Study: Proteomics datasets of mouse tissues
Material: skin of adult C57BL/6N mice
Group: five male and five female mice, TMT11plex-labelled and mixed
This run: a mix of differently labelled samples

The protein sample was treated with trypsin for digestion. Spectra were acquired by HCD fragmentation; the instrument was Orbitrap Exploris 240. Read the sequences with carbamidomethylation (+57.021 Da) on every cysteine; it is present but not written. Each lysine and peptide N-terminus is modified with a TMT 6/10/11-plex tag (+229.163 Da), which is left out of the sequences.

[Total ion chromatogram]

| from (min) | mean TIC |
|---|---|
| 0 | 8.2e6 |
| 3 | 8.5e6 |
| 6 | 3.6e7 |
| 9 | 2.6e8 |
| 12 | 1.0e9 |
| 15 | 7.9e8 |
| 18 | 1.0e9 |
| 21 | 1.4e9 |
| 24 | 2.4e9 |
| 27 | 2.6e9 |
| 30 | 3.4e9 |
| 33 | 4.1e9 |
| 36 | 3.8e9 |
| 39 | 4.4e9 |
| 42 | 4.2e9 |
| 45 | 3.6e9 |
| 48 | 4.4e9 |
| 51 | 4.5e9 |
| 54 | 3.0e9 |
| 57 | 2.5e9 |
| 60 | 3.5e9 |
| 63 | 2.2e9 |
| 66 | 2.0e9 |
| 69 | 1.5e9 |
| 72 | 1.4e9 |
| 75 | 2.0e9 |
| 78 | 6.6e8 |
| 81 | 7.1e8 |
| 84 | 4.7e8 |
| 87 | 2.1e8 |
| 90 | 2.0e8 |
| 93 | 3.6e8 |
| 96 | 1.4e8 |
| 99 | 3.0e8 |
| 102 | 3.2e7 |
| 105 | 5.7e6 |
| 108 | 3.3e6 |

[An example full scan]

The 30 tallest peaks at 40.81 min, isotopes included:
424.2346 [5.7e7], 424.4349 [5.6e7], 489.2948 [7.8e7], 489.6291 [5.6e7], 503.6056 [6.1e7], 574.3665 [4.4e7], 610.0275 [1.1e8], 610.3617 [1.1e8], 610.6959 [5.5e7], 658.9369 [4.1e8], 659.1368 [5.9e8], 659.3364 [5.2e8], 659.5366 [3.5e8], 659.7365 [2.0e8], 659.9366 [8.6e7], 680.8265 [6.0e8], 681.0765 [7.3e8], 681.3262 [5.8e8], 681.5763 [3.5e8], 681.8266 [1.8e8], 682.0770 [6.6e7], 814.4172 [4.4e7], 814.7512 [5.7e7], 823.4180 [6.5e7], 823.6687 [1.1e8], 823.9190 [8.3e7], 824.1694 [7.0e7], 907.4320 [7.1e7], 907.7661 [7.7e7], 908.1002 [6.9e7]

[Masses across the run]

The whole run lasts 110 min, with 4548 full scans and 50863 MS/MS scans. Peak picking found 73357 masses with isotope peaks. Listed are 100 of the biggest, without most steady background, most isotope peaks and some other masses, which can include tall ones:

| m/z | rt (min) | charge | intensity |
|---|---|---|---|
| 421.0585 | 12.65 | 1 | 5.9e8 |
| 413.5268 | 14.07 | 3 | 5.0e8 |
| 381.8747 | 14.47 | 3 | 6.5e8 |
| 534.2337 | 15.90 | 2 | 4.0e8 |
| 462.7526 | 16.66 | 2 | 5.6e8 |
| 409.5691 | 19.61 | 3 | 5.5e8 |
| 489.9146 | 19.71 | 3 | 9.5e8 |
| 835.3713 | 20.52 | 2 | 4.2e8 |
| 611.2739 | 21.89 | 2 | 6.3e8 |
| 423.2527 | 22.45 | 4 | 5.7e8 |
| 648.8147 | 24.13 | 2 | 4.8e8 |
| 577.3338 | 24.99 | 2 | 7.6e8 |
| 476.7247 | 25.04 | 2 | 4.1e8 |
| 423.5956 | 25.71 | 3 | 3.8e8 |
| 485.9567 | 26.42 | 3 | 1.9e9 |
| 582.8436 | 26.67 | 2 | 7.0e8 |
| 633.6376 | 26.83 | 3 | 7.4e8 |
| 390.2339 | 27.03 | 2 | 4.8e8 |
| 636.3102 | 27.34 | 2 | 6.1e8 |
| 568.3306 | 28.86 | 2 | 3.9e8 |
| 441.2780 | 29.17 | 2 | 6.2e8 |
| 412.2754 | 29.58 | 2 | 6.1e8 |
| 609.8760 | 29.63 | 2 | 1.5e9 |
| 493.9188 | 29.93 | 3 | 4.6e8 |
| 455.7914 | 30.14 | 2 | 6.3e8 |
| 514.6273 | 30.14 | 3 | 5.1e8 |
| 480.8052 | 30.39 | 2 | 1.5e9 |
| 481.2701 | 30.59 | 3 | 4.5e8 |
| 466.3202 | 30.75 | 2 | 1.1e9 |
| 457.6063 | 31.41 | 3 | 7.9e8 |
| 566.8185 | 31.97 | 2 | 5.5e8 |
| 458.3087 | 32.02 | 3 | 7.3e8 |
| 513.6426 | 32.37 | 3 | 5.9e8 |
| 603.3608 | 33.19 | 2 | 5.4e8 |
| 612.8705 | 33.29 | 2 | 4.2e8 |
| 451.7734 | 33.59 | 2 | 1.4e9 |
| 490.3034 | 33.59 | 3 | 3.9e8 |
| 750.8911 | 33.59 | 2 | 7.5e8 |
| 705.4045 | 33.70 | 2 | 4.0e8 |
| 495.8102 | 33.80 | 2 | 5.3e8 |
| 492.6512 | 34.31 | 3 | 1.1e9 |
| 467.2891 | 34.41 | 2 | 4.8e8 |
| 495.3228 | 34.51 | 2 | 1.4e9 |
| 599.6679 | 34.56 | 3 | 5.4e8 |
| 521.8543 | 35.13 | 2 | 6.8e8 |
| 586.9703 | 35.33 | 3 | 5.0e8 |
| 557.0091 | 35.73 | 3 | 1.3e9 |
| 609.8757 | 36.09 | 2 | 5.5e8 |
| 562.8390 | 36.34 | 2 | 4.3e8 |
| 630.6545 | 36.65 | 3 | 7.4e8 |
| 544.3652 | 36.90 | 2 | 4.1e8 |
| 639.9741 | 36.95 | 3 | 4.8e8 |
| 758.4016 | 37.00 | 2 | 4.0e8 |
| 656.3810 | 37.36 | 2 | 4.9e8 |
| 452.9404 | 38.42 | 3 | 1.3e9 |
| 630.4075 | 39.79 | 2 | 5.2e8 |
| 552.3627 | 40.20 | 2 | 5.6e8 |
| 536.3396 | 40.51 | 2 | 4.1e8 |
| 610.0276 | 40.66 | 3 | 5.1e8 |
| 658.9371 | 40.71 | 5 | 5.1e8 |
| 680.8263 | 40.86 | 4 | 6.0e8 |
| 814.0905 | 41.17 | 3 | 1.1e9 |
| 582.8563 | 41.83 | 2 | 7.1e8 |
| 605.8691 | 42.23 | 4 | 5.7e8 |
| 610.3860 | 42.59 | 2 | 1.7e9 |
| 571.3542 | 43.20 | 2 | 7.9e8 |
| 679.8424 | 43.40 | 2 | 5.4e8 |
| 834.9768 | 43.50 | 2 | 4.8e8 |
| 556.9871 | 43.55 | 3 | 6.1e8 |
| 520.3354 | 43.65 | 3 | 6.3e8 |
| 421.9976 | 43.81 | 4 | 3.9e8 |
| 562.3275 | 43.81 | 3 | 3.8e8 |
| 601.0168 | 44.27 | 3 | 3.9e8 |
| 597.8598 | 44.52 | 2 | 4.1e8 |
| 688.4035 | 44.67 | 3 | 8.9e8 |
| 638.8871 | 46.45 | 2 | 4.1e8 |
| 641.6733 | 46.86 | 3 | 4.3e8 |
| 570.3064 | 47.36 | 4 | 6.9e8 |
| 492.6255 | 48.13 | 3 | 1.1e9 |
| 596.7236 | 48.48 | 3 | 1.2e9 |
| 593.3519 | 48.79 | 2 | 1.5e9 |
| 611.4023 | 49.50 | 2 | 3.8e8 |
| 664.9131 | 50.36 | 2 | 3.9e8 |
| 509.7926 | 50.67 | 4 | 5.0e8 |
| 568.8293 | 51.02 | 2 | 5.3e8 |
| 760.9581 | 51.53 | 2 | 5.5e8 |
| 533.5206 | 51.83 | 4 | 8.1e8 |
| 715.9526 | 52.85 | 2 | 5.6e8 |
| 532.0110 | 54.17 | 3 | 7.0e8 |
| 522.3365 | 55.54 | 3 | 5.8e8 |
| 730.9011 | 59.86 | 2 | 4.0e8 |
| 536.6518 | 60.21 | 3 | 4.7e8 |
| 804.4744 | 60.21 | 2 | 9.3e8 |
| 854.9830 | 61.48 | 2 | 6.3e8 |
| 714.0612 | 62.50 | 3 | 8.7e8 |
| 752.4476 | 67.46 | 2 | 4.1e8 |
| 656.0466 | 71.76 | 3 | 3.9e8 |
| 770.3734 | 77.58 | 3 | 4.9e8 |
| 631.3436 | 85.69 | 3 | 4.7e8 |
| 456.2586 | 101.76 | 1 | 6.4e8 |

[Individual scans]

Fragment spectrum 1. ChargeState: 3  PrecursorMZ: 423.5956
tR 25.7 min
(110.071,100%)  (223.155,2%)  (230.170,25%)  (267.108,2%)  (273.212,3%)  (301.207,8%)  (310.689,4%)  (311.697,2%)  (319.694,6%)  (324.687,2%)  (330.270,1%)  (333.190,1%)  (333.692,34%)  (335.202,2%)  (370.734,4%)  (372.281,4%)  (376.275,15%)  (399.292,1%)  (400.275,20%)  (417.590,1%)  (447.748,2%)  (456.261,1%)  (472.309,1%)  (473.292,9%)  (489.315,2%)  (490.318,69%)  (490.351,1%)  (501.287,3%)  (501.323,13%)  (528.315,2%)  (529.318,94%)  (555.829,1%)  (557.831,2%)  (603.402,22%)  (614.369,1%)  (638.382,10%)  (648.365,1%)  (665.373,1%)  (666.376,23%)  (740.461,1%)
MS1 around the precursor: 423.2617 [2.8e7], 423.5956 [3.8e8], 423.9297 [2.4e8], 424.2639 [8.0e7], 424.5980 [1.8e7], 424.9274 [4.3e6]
Peaks accounted for: 376.275 y1+ +K; 490.318 y2+ +N; 603.402 y3+ +I; 740.461 y4+ +H; 370.734 y4++; 301.207 b1+ +A; 400.275 b2+ +V; 529.318 b3+ +E; 666.376 b4+ +H; 333.692 b4++; 472.309 y2-H2O+; 473.292 y2-NH3+; 648.365 b4-H2O+; 324.687 b4-H2O++; 273.212 a1+; 372.281 a2+; 501.323 a3+; 638.382 a4+; 417.590 precursor-H2O+++; 267.108 internal EH; 110.071 immonium H; 230.170 whole tag
Assignment: AVEHINK - 99%

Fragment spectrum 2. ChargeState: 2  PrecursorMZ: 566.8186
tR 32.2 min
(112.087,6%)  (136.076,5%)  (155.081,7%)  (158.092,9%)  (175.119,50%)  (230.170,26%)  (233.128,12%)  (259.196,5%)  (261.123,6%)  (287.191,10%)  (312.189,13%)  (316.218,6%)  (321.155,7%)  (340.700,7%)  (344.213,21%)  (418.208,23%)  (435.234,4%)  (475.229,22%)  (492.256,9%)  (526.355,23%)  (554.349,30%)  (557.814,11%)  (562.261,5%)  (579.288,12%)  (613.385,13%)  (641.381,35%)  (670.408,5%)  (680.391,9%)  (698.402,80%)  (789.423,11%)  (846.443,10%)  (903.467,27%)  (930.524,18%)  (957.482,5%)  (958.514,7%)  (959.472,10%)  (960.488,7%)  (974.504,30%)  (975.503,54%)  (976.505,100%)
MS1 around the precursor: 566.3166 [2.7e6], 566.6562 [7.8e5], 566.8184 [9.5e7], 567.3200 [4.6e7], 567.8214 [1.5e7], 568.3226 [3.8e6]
Peaks accounted for: 175.119 y1+ +R; 435.234 y3+ +PY; 492.256 y4+ +G; 579.288 y5+ +S; 789.423 y7+ +PL; 846.443 y8+ +G; 287.191 b1+ +G; 344.213 b2+ +G; 554.349 b4+ +PL; 641.381 b5+ +S; 698.402 b6+ +G; 958.514 b8+ +PY; 158.092 y1-NH3+; 321.155 y2-NH3+; 418.208 y3-NH3+; 475.229 y4-NH3+; 562.261 y5-NH3+; 680.391 b6-H2O+; 259.196 a1+; 316.218 a2+; 526.355 a4+; 613.385 a5+; 670.408 a6+; 930.524 a8+; 557.814 precursor-H2O++; 155.081 internal GP; 233.128 internal PY-CO; 261.123 internal PY; 112.087 immonium R-NH3; 136.076 immonium Y; 230.170 whole tag
Assignment: GGPLSGPYR - 99%

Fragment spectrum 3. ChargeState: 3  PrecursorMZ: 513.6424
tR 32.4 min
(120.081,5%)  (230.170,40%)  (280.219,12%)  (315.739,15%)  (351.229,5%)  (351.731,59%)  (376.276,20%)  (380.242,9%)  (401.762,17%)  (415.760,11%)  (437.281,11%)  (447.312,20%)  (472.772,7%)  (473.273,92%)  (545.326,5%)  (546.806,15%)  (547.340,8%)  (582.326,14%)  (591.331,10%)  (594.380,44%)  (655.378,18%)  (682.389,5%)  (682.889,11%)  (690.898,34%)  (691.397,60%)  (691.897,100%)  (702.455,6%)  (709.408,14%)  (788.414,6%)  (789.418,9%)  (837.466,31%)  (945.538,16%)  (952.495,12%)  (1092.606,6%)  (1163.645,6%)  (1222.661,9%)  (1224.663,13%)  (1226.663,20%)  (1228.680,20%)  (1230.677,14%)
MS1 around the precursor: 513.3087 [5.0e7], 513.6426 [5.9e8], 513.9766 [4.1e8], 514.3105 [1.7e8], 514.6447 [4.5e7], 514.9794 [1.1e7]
Peaks accounted for: 376.276 y1+ +K; 447.312 y2+ +A; 594.380 y3+ +F; 709.408 y4+ +D; 837.466 y6+ +GA; 952.495 y7+ +D; 702.455 b2+ +KD; 351.731 b2++; 380.242 b3++ +G; 415.760 b4++ +A; 945.538 b5+ +D; 473.273 b5++; 1092.606 b6+ +F; 546.806 b6++; 1163.645 b7+ +A; 582.326 b7++; 691.397 y4-H2O+; 120.081 immonium F; 230.170 whole tag
Assignment: KDGADFAK - 99%

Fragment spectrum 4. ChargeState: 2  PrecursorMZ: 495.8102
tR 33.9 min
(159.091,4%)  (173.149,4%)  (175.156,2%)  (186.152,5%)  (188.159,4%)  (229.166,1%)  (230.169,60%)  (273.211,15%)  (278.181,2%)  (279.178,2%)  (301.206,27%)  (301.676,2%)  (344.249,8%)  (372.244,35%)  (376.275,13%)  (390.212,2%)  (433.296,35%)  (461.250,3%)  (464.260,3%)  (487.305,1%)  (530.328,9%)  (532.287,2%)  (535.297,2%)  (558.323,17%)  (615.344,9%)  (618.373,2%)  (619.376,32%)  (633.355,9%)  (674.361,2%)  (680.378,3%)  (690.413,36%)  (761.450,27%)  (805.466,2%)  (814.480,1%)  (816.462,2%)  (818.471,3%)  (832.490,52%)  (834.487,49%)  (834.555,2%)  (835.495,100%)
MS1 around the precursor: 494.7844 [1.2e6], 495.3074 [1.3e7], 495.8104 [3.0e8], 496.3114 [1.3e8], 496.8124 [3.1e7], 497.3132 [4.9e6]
Peaks accounted for: 690.413 y6+; 301.206 b1+ +A; 273.211 a1+; 487.305 precursor-NH3++; 230.169 whole tag
Assignment: AISITTR - 60%

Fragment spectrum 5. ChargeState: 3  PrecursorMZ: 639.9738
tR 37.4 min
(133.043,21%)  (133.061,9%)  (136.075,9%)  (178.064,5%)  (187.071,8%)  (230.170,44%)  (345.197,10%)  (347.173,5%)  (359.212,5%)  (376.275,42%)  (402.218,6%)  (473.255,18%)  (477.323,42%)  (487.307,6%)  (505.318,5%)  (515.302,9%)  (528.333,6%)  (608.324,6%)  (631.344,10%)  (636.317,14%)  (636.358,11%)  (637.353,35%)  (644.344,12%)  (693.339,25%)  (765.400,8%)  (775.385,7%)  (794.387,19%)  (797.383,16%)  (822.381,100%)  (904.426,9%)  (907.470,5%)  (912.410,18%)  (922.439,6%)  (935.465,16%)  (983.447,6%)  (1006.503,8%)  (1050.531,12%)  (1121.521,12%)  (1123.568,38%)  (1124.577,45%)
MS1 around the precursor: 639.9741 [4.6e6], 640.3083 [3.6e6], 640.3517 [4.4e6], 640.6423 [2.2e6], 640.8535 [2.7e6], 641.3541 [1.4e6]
Peaks accounted for: 376.275 y1+ +K; 477.323 y2+ +T; 637.353 y3+ +C; 797.383 y4+ +C; 912.410 y5+ +D; 983.447 y6+ +A; 359.212 b1+ +E; 473.255 b2+ +N; 636.317 b3+ +Y; 693.339 b4+ +G; 822.381 b5+ +E; 935.465 b6+ +L; 1006.503 b7+ +A; 1121.521 b8+ +D; 608.324 a3+; 794.387 a5+; 907.470 a6+; 187.071 internal GE; 133.043 immonium C(cam); 136.075 immonium Y; 230.170 whole tag
Assignment: ENYGELADCCTK - 99%
Probable second peptide in the scan: DGLEMEK, 2+, precursor 640.35. Ions: 402.218 b2+; 505.318 y2+; 515.302 b3+; 636.358 y3+; 644.344 b4+; 765.400 y4+; 775.385 b5+; 904.426 b6+

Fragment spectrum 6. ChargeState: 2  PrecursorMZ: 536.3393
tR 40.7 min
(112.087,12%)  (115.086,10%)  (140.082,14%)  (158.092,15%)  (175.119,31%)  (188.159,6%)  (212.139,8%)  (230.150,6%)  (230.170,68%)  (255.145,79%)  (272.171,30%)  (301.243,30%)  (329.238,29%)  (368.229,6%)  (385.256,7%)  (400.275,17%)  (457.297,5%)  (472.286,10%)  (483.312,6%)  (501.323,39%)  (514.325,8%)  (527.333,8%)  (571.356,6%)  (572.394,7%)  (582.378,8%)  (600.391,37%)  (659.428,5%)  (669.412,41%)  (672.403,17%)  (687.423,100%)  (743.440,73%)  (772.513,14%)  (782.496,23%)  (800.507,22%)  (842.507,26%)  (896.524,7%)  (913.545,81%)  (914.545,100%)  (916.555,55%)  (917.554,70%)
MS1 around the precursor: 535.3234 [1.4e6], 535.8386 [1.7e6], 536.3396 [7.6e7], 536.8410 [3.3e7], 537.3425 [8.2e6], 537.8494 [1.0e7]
Peaks accounted for: 175.119 y1+ +R; 272.171 y2+ +P; 385.256 y3+ +L; 472.286 y4+ +S; 571.356 y5+ +V; 672.403 y6+ +T; 743.440 y7+ +A; 329.238 b1+ +V; 400.275 b2+ +A; 501.323 b3+ +T; 600.391 b4+ +V; 687.423 b5+ +S; 800.507 b6+ +L; 158.092 y1-NH3+; 255.145 y2-NH3+; 368.229 y3-NH3+; 483.312 b3-H2O+; 582.378 b4-H2O+; 669.412 b5-H2O+; 782.496 b6-H2O+; 301.243 a1+; 572.394 a4+; 659.428 a5+; 772.513 a6+; 527.333 precursor-H2O++; 112.087 immonium R-NH3; 230.170 whole tag
Assignment: VATVSLPR - 99%

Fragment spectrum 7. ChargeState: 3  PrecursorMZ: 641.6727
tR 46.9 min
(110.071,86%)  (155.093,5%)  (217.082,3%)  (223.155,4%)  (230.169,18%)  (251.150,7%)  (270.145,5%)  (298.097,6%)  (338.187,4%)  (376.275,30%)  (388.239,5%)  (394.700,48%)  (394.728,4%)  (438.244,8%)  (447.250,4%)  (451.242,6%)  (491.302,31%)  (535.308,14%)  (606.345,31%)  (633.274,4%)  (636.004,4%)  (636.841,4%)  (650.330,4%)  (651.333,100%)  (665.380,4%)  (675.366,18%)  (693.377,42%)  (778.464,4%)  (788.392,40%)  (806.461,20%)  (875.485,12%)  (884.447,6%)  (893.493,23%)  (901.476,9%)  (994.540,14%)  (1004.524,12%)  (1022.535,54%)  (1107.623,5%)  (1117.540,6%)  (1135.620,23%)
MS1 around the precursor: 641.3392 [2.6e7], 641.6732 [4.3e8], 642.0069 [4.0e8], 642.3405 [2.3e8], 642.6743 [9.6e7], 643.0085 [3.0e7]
Peaks accounted for: 376.275 y1+ +K; 491.302 y2+ +D; 651.333 y3+ +C; 788.392 y4+ +H; 394.700 y4++; 901.476 y5+ +L; 451.242 y5++; 1117.540 y7+ +SE; 388.239 b2+ +GT; 535.308 b3+ +F; 606.345 b4+ +A; 693.377 b5+ +S; 806.461 b6+ +L; 893.493 b7+ +S; 1022.535 b8+ +E; 1135.620 b9+ +L; 636.841 b10++ +H; 884.447 y5-NH3+; 650.330 y9-H2O++; 675.366 b5-H2O+; 875.485 b7-H2O+; 1004.524 b8-H2O+; 665.380 a5+; 778.464 a6+; 994.540 a8+; 1107.623 a9+; 636.004 precursor-NH3+++; 217.082 internal SE; 223.155 internal LH-CO; 251.150 internal LH; 298.097 internal HC; 110.071 immonium H; 230.169 whole tag
Assignment: GTFASLSELHCDK - 99%

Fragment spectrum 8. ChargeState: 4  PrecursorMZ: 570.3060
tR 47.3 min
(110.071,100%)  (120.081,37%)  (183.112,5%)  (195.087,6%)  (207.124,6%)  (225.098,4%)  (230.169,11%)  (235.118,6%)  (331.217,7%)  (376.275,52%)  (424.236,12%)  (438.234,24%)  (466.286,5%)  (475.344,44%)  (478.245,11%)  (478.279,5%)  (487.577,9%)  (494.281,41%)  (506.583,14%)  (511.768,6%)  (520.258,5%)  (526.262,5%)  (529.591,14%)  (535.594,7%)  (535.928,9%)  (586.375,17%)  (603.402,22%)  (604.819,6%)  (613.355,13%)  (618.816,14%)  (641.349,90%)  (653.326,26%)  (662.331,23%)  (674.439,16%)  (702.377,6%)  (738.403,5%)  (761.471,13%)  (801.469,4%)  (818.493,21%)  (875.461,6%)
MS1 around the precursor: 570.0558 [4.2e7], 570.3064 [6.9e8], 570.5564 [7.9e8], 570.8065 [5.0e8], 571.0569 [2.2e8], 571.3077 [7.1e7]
Peaks accounted for: 376.275 y1+ +K; 475.344 y2+ +V; 603.402 y3+ +Q; 674.439 y4+ +A; 761.471 y5+ +S; 818.493 y6+ +G; 478.279 y7++ +H; 702.377 y11++; 331.217 b1+ +T; 494.281 b2+ +Y; 641.349 b3+ +F; 738.403 b4+ +P; 875.461 b5+ +H; 438.234 b5++; 511.768 b6++ +F; 618.816 b8++ +DV; 662.331 b9++ +S; 487.577 b10+++ +H; 506.583 b11+++ +G; 535.594 b12+++ +S; 586.375 y3-NH3+; 801.469 y6-NH3+; 653.326 b9-H2O++; 466.286 a2+; 613.355 a3+; 195.087 internal HG; 207.124 internal PH-CO; 225.098 internal SH; 235.118 internal PH; 110.071 immonium H; 120.081 immonium F; 230.169 whole tag; 535.928 b12+++ 13C
Assignment: TYFPHFDVSHGSAQVK - 99%

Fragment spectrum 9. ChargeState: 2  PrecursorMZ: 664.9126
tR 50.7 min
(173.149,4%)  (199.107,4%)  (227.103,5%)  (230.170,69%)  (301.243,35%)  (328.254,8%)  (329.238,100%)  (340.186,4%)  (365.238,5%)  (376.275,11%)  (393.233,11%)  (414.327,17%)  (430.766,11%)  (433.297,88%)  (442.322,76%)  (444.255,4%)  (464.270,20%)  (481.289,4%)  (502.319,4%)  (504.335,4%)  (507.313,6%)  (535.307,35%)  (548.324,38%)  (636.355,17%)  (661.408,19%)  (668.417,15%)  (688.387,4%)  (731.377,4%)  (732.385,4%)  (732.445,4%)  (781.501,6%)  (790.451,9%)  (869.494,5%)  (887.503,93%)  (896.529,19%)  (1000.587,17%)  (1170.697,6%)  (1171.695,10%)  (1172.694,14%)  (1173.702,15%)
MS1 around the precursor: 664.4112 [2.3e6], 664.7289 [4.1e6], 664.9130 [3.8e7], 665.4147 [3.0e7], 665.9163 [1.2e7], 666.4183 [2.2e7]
Peaks accounted for: 376.275 y1+ +K; 433.297 y2+ +G; 548.324 y3+ +N[Deamidated]; 661.408 y4+ +L; 790.451 y5+ +E; 887.503 y6+ +P; 444.255 y6++; 1000.587 y7+ +I; 329.238 b1+ +V; 442.322 b2+ +I; 668.417 b4+ +PE; 781.501 b5+ +L; 896.529 b6+ +N[Deamidated]; 869.494 y6-H2O+; 301.243 a1+; 414.327 a2+; 199.107 internal PE-CO; 227.103 internal PE; 340.186 internal IPE; 230.170 whole tag
Assignment: VIPELN[Deamidated]GK - 99%

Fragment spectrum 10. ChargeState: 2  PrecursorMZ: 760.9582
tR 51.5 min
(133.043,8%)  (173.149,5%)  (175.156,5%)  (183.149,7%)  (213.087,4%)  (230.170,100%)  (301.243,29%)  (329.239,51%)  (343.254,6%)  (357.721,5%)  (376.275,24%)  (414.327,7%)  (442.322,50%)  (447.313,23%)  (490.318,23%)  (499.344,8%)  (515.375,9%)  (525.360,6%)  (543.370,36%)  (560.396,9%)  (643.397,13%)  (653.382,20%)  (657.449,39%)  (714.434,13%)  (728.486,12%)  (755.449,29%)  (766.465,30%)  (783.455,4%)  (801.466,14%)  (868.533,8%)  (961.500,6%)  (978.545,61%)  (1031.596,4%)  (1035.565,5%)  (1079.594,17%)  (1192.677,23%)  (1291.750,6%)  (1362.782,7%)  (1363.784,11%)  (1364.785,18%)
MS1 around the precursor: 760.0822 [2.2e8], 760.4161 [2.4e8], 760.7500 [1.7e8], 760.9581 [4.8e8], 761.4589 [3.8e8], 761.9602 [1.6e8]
Peaks accounted for: 376.275 y1+ +K; 490.318 y2+ +N; 653.382 y3+ +Y; 766.465 y4+ +L; 978.545 y6+ +PD; 1079.594 y7+ +T; 1192.677 y8+ +L; 329.239 b1+ +V; 442.322 b2+ +L; 543.370 b3+ +T; 755.449 b5+ +PD; 868.533 b6+ +L; 1031.596 b7+ +Y; 525.360 b3-H2O+; 301.243 a1+; 414.327 a2+; 515.375 a3+; 213.087 internal PD; 230.170 whole tag
Assignment: VLTPDLYNK - 99%

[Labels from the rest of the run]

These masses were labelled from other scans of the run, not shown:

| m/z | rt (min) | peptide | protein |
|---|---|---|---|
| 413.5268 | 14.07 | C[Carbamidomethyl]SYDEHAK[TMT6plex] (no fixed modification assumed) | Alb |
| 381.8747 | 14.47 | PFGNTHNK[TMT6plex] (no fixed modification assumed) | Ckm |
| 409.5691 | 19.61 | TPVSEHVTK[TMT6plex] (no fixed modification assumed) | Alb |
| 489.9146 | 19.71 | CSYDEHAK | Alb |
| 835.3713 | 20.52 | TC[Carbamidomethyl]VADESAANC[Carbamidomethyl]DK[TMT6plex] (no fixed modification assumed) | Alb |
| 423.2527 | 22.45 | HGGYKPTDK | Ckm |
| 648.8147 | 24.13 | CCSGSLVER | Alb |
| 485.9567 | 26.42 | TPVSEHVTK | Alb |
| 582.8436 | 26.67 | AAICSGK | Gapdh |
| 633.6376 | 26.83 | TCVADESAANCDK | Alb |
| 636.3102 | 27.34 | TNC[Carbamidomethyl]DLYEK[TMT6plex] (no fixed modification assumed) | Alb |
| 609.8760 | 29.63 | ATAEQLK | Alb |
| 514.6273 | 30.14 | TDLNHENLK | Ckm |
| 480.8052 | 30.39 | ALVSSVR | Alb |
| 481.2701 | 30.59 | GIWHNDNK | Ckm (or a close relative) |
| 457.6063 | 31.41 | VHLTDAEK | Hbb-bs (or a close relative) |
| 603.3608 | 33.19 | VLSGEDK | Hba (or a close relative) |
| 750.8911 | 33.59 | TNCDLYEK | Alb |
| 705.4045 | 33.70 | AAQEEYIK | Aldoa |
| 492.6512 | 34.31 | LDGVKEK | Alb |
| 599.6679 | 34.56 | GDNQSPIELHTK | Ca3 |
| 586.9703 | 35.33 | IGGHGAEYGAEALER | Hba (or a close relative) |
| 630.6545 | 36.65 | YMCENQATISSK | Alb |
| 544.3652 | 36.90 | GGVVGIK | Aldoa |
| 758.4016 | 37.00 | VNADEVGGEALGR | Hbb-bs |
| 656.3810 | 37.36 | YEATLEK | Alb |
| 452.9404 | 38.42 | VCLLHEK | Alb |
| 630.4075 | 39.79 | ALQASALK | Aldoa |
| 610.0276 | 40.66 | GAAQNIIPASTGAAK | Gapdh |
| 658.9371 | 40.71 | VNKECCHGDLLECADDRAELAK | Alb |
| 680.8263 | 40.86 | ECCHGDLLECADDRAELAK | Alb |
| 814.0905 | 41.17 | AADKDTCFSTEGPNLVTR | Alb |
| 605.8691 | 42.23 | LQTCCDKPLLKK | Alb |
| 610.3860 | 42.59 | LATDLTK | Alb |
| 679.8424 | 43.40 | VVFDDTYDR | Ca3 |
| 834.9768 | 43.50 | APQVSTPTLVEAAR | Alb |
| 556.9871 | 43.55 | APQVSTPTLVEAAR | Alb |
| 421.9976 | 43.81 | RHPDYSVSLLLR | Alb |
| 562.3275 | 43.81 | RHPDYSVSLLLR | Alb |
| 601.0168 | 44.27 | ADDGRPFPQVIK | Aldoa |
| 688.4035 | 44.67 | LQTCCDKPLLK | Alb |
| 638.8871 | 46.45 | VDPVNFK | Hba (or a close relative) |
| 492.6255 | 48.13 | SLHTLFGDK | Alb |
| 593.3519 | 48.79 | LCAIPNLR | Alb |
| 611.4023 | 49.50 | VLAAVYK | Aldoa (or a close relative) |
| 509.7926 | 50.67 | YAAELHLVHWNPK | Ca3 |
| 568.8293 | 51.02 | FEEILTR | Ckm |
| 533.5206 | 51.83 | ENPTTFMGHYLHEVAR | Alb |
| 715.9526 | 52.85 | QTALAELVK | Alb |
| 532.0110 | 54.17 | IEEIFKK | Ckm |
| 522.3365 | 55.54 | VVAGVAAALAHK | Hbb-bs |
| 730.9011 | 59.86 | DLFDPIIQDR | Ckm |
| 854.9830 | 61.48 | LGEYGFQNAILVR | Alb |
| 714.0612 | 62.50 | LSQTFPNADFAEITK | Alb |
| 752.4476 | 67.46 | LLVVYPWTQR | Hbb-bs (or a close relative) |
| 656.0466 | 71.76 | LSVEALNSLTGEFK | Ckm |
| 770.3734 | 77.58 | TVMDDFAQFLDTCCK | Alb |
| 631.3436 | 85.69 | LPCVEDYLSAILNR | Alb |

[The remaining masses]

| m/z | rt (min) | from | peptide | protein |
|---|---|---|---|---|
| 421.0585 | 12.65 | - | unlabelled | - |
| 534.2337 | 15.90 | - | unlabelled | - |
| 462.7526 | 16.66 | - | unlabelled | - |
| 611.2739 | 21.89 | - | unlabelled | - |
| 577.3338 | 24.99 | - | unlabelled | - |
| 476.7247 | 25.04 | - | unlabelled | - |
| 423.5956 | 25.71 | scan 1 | AVEHINK | Eno3 (or a close relative) |
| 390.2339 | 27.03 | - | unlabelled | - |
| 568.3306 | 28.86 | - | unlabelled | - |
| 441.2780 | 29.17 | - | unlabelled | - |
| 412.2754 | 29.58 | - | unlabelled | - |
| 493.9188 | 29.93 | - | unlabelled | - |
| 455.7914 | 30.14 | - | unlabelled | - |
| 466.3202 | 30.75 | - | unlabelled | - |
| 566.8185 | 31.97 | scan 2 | GGPLSGPYR | Ca3 |
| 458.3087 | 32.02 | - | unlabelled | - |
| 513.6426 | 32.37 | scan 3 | KDGADFAK | Aldoa (or a close relative) |
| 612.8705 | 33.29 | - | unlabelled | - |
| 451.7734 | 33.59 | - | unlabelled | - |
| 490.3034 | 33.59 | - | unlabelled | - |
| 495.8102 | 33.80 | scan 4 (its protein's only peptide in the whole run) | AISITTR (uncertain) | Tas2r39, if the peptide is right (rests on one peptide) |
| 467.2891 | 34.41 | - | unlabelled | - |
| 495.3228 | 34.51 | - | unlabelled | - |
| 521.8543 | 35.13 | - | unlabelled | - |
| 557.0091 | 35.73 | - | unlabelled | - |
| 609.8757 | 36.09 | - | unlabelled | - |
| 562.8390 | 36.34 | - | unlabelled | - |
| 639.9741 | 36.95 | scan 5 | ENYGELADCCTK | Alb |
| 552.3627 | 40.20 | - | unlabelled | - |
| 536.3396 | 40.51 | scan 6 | VATVSLPR | Trypsin (P00761) of Sus scrofa, a contaminant |
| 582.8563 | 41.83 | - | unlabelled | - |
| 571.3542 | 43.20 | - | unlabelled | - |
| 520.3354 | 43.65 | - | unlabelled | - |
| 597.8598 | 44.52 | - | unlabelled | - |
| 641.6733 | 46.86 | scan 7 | GTFASLSELHCDK | Hbb-bs (or a close relative) |
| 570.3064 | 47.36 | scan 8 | TYFPHFDVSHGSAQVK | Hba (or a close relative) |
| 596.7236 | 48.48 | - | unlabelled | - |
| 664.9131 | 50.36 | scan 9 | VIPELN[Deamidated]GK | Gapdh |
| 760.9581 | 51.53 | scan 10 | VLTPDLYNK | Ckm |
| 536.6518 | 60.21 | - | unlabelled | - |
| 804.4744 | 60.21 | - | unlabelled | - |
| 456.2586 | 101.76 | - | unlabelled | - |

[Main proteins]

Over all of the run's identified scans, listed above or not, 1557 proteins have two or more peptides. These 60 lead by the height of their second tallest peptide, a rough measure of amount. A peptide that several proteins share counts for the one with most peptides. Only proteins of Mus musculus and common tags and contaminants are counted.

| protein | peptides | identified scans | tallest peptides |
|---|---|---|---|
| Albumin (Alb, P07724) | 150 | 886 | 1.9e9 1.7e9 1.5e9 |
| Creatine kinase M-type (Ckm, P07310) | 60 | 264 | 7.0e8 6.5e8 5.7e8 |
| Glyceraldehyde-3-phosphate dehydrogenase (Gapdh, P16858) | 57 | 229 | 7.0e8 5.9e8 5.1e8 |
| Beta-globin (Hbb-bs, A8DUK4) | 31 | 132 | 7.9e8 5.8e8 4.8e8 |
| Carbonic anhydrase 3 (Ca3, P16015) | 51 | 201 | 5.5e8 5.4e8 5.4e8 |
| Hemoglobin subunit alpha (Hba, P01942) | 35 | 122 | 6.9e8 5.4e8 5.0e8 |
| Fructose-bisphosphate aldolase A (Aldoa, P05064) | 56 | 193 | 5.9e8 5.2e8 4.1e8 |
| Actin, cytoplasmic 2 (Actg1, P63260) | 44 | 137 | 4.8e8 3.3e8 3.1e8 |
| Sarcoplasmic/endoplasmic reticulum calcium ATPase 1 (Atp2a1, Q8R429) | 70 | 266 | 3.1e8 2.9e8 2.2e8 |
| Serotransferrin (Tf, Q921I1) | 80 | 229 | 3.1e8 2.8e8 2.7e8 |
| Beta-enolase (Eno3, P21550) | 51 | 135 | 3.8e8 2.7e8 1.2e8 |
| Pyruvate kinase PKM (Pkm, P52480) | 52 | 136 | 2.3e8 2.3e8 2.2e8 |
| Triosephosphate isomerase (Tpi1, P17751) | 26 | 82 | 2.7e8 2.3e8 1.5e8 |
| Alpha-1-antitrypsin 1-4 (Serpina1d, Q00897) | 42 | 110 | 3.3e8 2.1e8 2.0e8 |
| Serine (or cysteine) peptidase inhibitor, clade A, member 3K (Serpina3k, A0A0R4J0I1) | 35 | 87 | 2.1e8 1.8e8 1.4e8 |
| Apolipoprotein A-I (Apoa1, Q00623) | 26 | 53 | 1.8e8 1.8e8 1.0e8 |
| L-lactate dehydrogenase A chain (Ldha, P06151) | 38 | 101 | 1.8e8 1.6e8 1.6e8 |
| Phosphoglycerate mutase 2 (Pgam2, O70250) | 30 | 81 | 2.5e8 1.6e8 1.2e8 |
| ADP/ATP translocase 1 (Slc25a4, P48962) | 33 | 58 | 1.9e8 1.6e8 1.4e8 |
| Alpha-1-antitrypsin 1-1 (Serpina1a, P07758) | 10 | 27 | 3.6e8 1.6e8 1.5e8 |
| Protein S100-A6 (S100a6, P14069) | 12 | 20 | 2.1e8 1.6e8 1.4e8 |
| Parvalbumin alpha (Pvalb, P32848) | 24 | 39 | 1.7e8 1.5e8 1.3e8 |
| Annexin A2 (Anxa2, P07356) | 47 | 89 | 2.0e8 1.3e8 9.6e7 |
| Fatty acid-binding protein, adipocyte (Fabp4, P04117) | 19 | 57 | 1.8e8 1.3e8 1.2e8 |
| Four and a half LIM domains protein 1 (Fhl1, P97447) | 34 | 66 | 2.0e8 1.1e8 1.1e8 |
| Myoglobin (Mb, P04247) | 21 | 58 | 1.1e8 1.1e8 9.9e7 |
| Peptidyl-prolyl cis-trans isomerase A (Ppia, P17742) | 14 | 42 | 1.5e8 1.1e8 9.9e7 |
| Nucleoside diphosphate kinase B (Nme2, Q01768) | 18 | 37 | 1.1e8 1.0e8 6.5e7 |
| Malate dehydrogenase, mitochondrial (Mdh2, P08249) | 22 | 58 | 1.1e8 9.8e7 8.8e7 |
| Glycogen phosphorylase, muscle form (Pygm, Q9WUB3) | 93 | 164 | 1.1e8 9.7e7 6.7e7 |
| Elongation factor 1-alpha 1 (Eef1a1, P10126) | 34 | 83 | 1.3e8 9.7e7 8.7e7 |
| Decorin (Dcn, P28654) | 22 | 37 | 1.0e8 9.7e7 9.4e7 |
| Adenylate kinase isoenzyme 1 (Ak1, Q9R0Y5) | 21 | 51 | 1.3e8 8.9e7 4.6e7 |
| ATP synthase F(1) complex catalytic subunit beta, mitochondrial (Atp5f1b, P56480) | 36 | 96 | 1.3e8 8.7e7 6.7e7 |
| Tubulin beta-4B chain (Tubb4b, P68372) | 32 | 86 | 9.6e7 8.7e7 7.7e7 |
| Trypsin (P00761, Sus scrofa), a common contaminant | 5 | 17 | 4.1e8 8.6e7 7.4e7 |
| Superoxide dismutase [Cu-Zn] (Sod1, P08228) | 14 | 24 | 8.6e7 8.3e7 7.6e7 |
| Phosphoglycerate kinase 1 (Pgk1, P09411) | 39 | 87 | 8.8e7 8.2e7 7.8e7 |
| Aconitate hydratase, mitochondrial (Aco2, Q99KI0) | 50 | 100 | 8.8e7 8.0e7 5.3e7 |
| Hemopexin (Hpx, Q91X72) | 36 | 70 | 1.1e8 8.0e7 5.3e7 |
| Protein S100-A4 (S100a4, P07091) | 8 | 17 | 8.9e7 7.8e7 5.4e7 |
| Vimentin (Vim, P20152) | 58 | 91 | 9.8e7 7.7e7 7.7e7 |
| Alpha-2-HS-glycoprotein (Ahsg, P29699) | 16 | 33 | 8.7e7 7.7e7 5.5e7 |
| Actin, aortic smooth muscle (Acta2, P62737) (or a close relative) | 15 | 41 | 1.1e8 7.6e7 3.4e7 |
| Galectin-1 (Lgals1, P16045) | 13 | 28 | 1.2e8 7.6e7 7.6e7 |
| ATP synthase F(1) complex subunit alpha, mitochondrial (Atp5f1a, Q03265) | 41 | 75 | 7.8e7 7.4e7 5.7e7 |
| Lumican (Lum, P51885) | 20 | 52 | 7.7e7 7.0e7 6.0e7 |
| Four and a half LIM domains protein 1 (Fhl1, A2AEX8) | 2 | 5 | 1.6e8 6.8e7 |
| Citrate synthase, mitochondrial (Cs, Q9CZU6) | 24 | 49 | 7.2e7 6.7e7 3.5e7 |
| Alpha-crystallin B chain (Cryab, P23927) | 24 | 39 | 1.2e8 6.6e7 5.6e7 |
| 14-3-3 protein zeta/delta (Ywhaz, P63101) | 24 | 40 | 1.2e8 6.5e7 4.9e7 |
| AHNAK nucleoprotein (Ahnak, E9Q616) | 216 | 279 | 1.1e8 6.4e7 5.4e7 |
| Peroxiredoxin-1 (Prdx1, P35700) | 23 | 33 | 9.2e7 6.4e7 6.1e7 |
| Acyl-CoA-binding protein (Dbi, P31786) | 11 | 15 | 7.5e7 6.4e7 5.1e7 |
| Alpha-1-antitrypsin 1-2 (Serpina1b, P22599) | 12 | 24 | 1.4e8 6.3e7 4.7e7 |
| Tubulin alpha-1A chain (Tuba1a, P68369) (or a close relative) | 36 | 69 | 7.4e7 6.2e7 5.6e7 |
| Annexin A5 (Anxa5, P48036) | 34 | 59 | 9.0e7 6.2e7 6.1e7 |
| Glutathione S-transferase Mu 1 (Gstm1, P10649) | 30 | 57 | 7.2e7 6.2e7 5.5e7 |
| Cofilin-1 (Cfl1, P18760) | 20 | 38 | 8.0e7 6.2e7 5.1e7 |
| Profilin-1 (Pfn1, P62962) | 13 | 33 | 8.3e7 6.1e7 4.4e7 |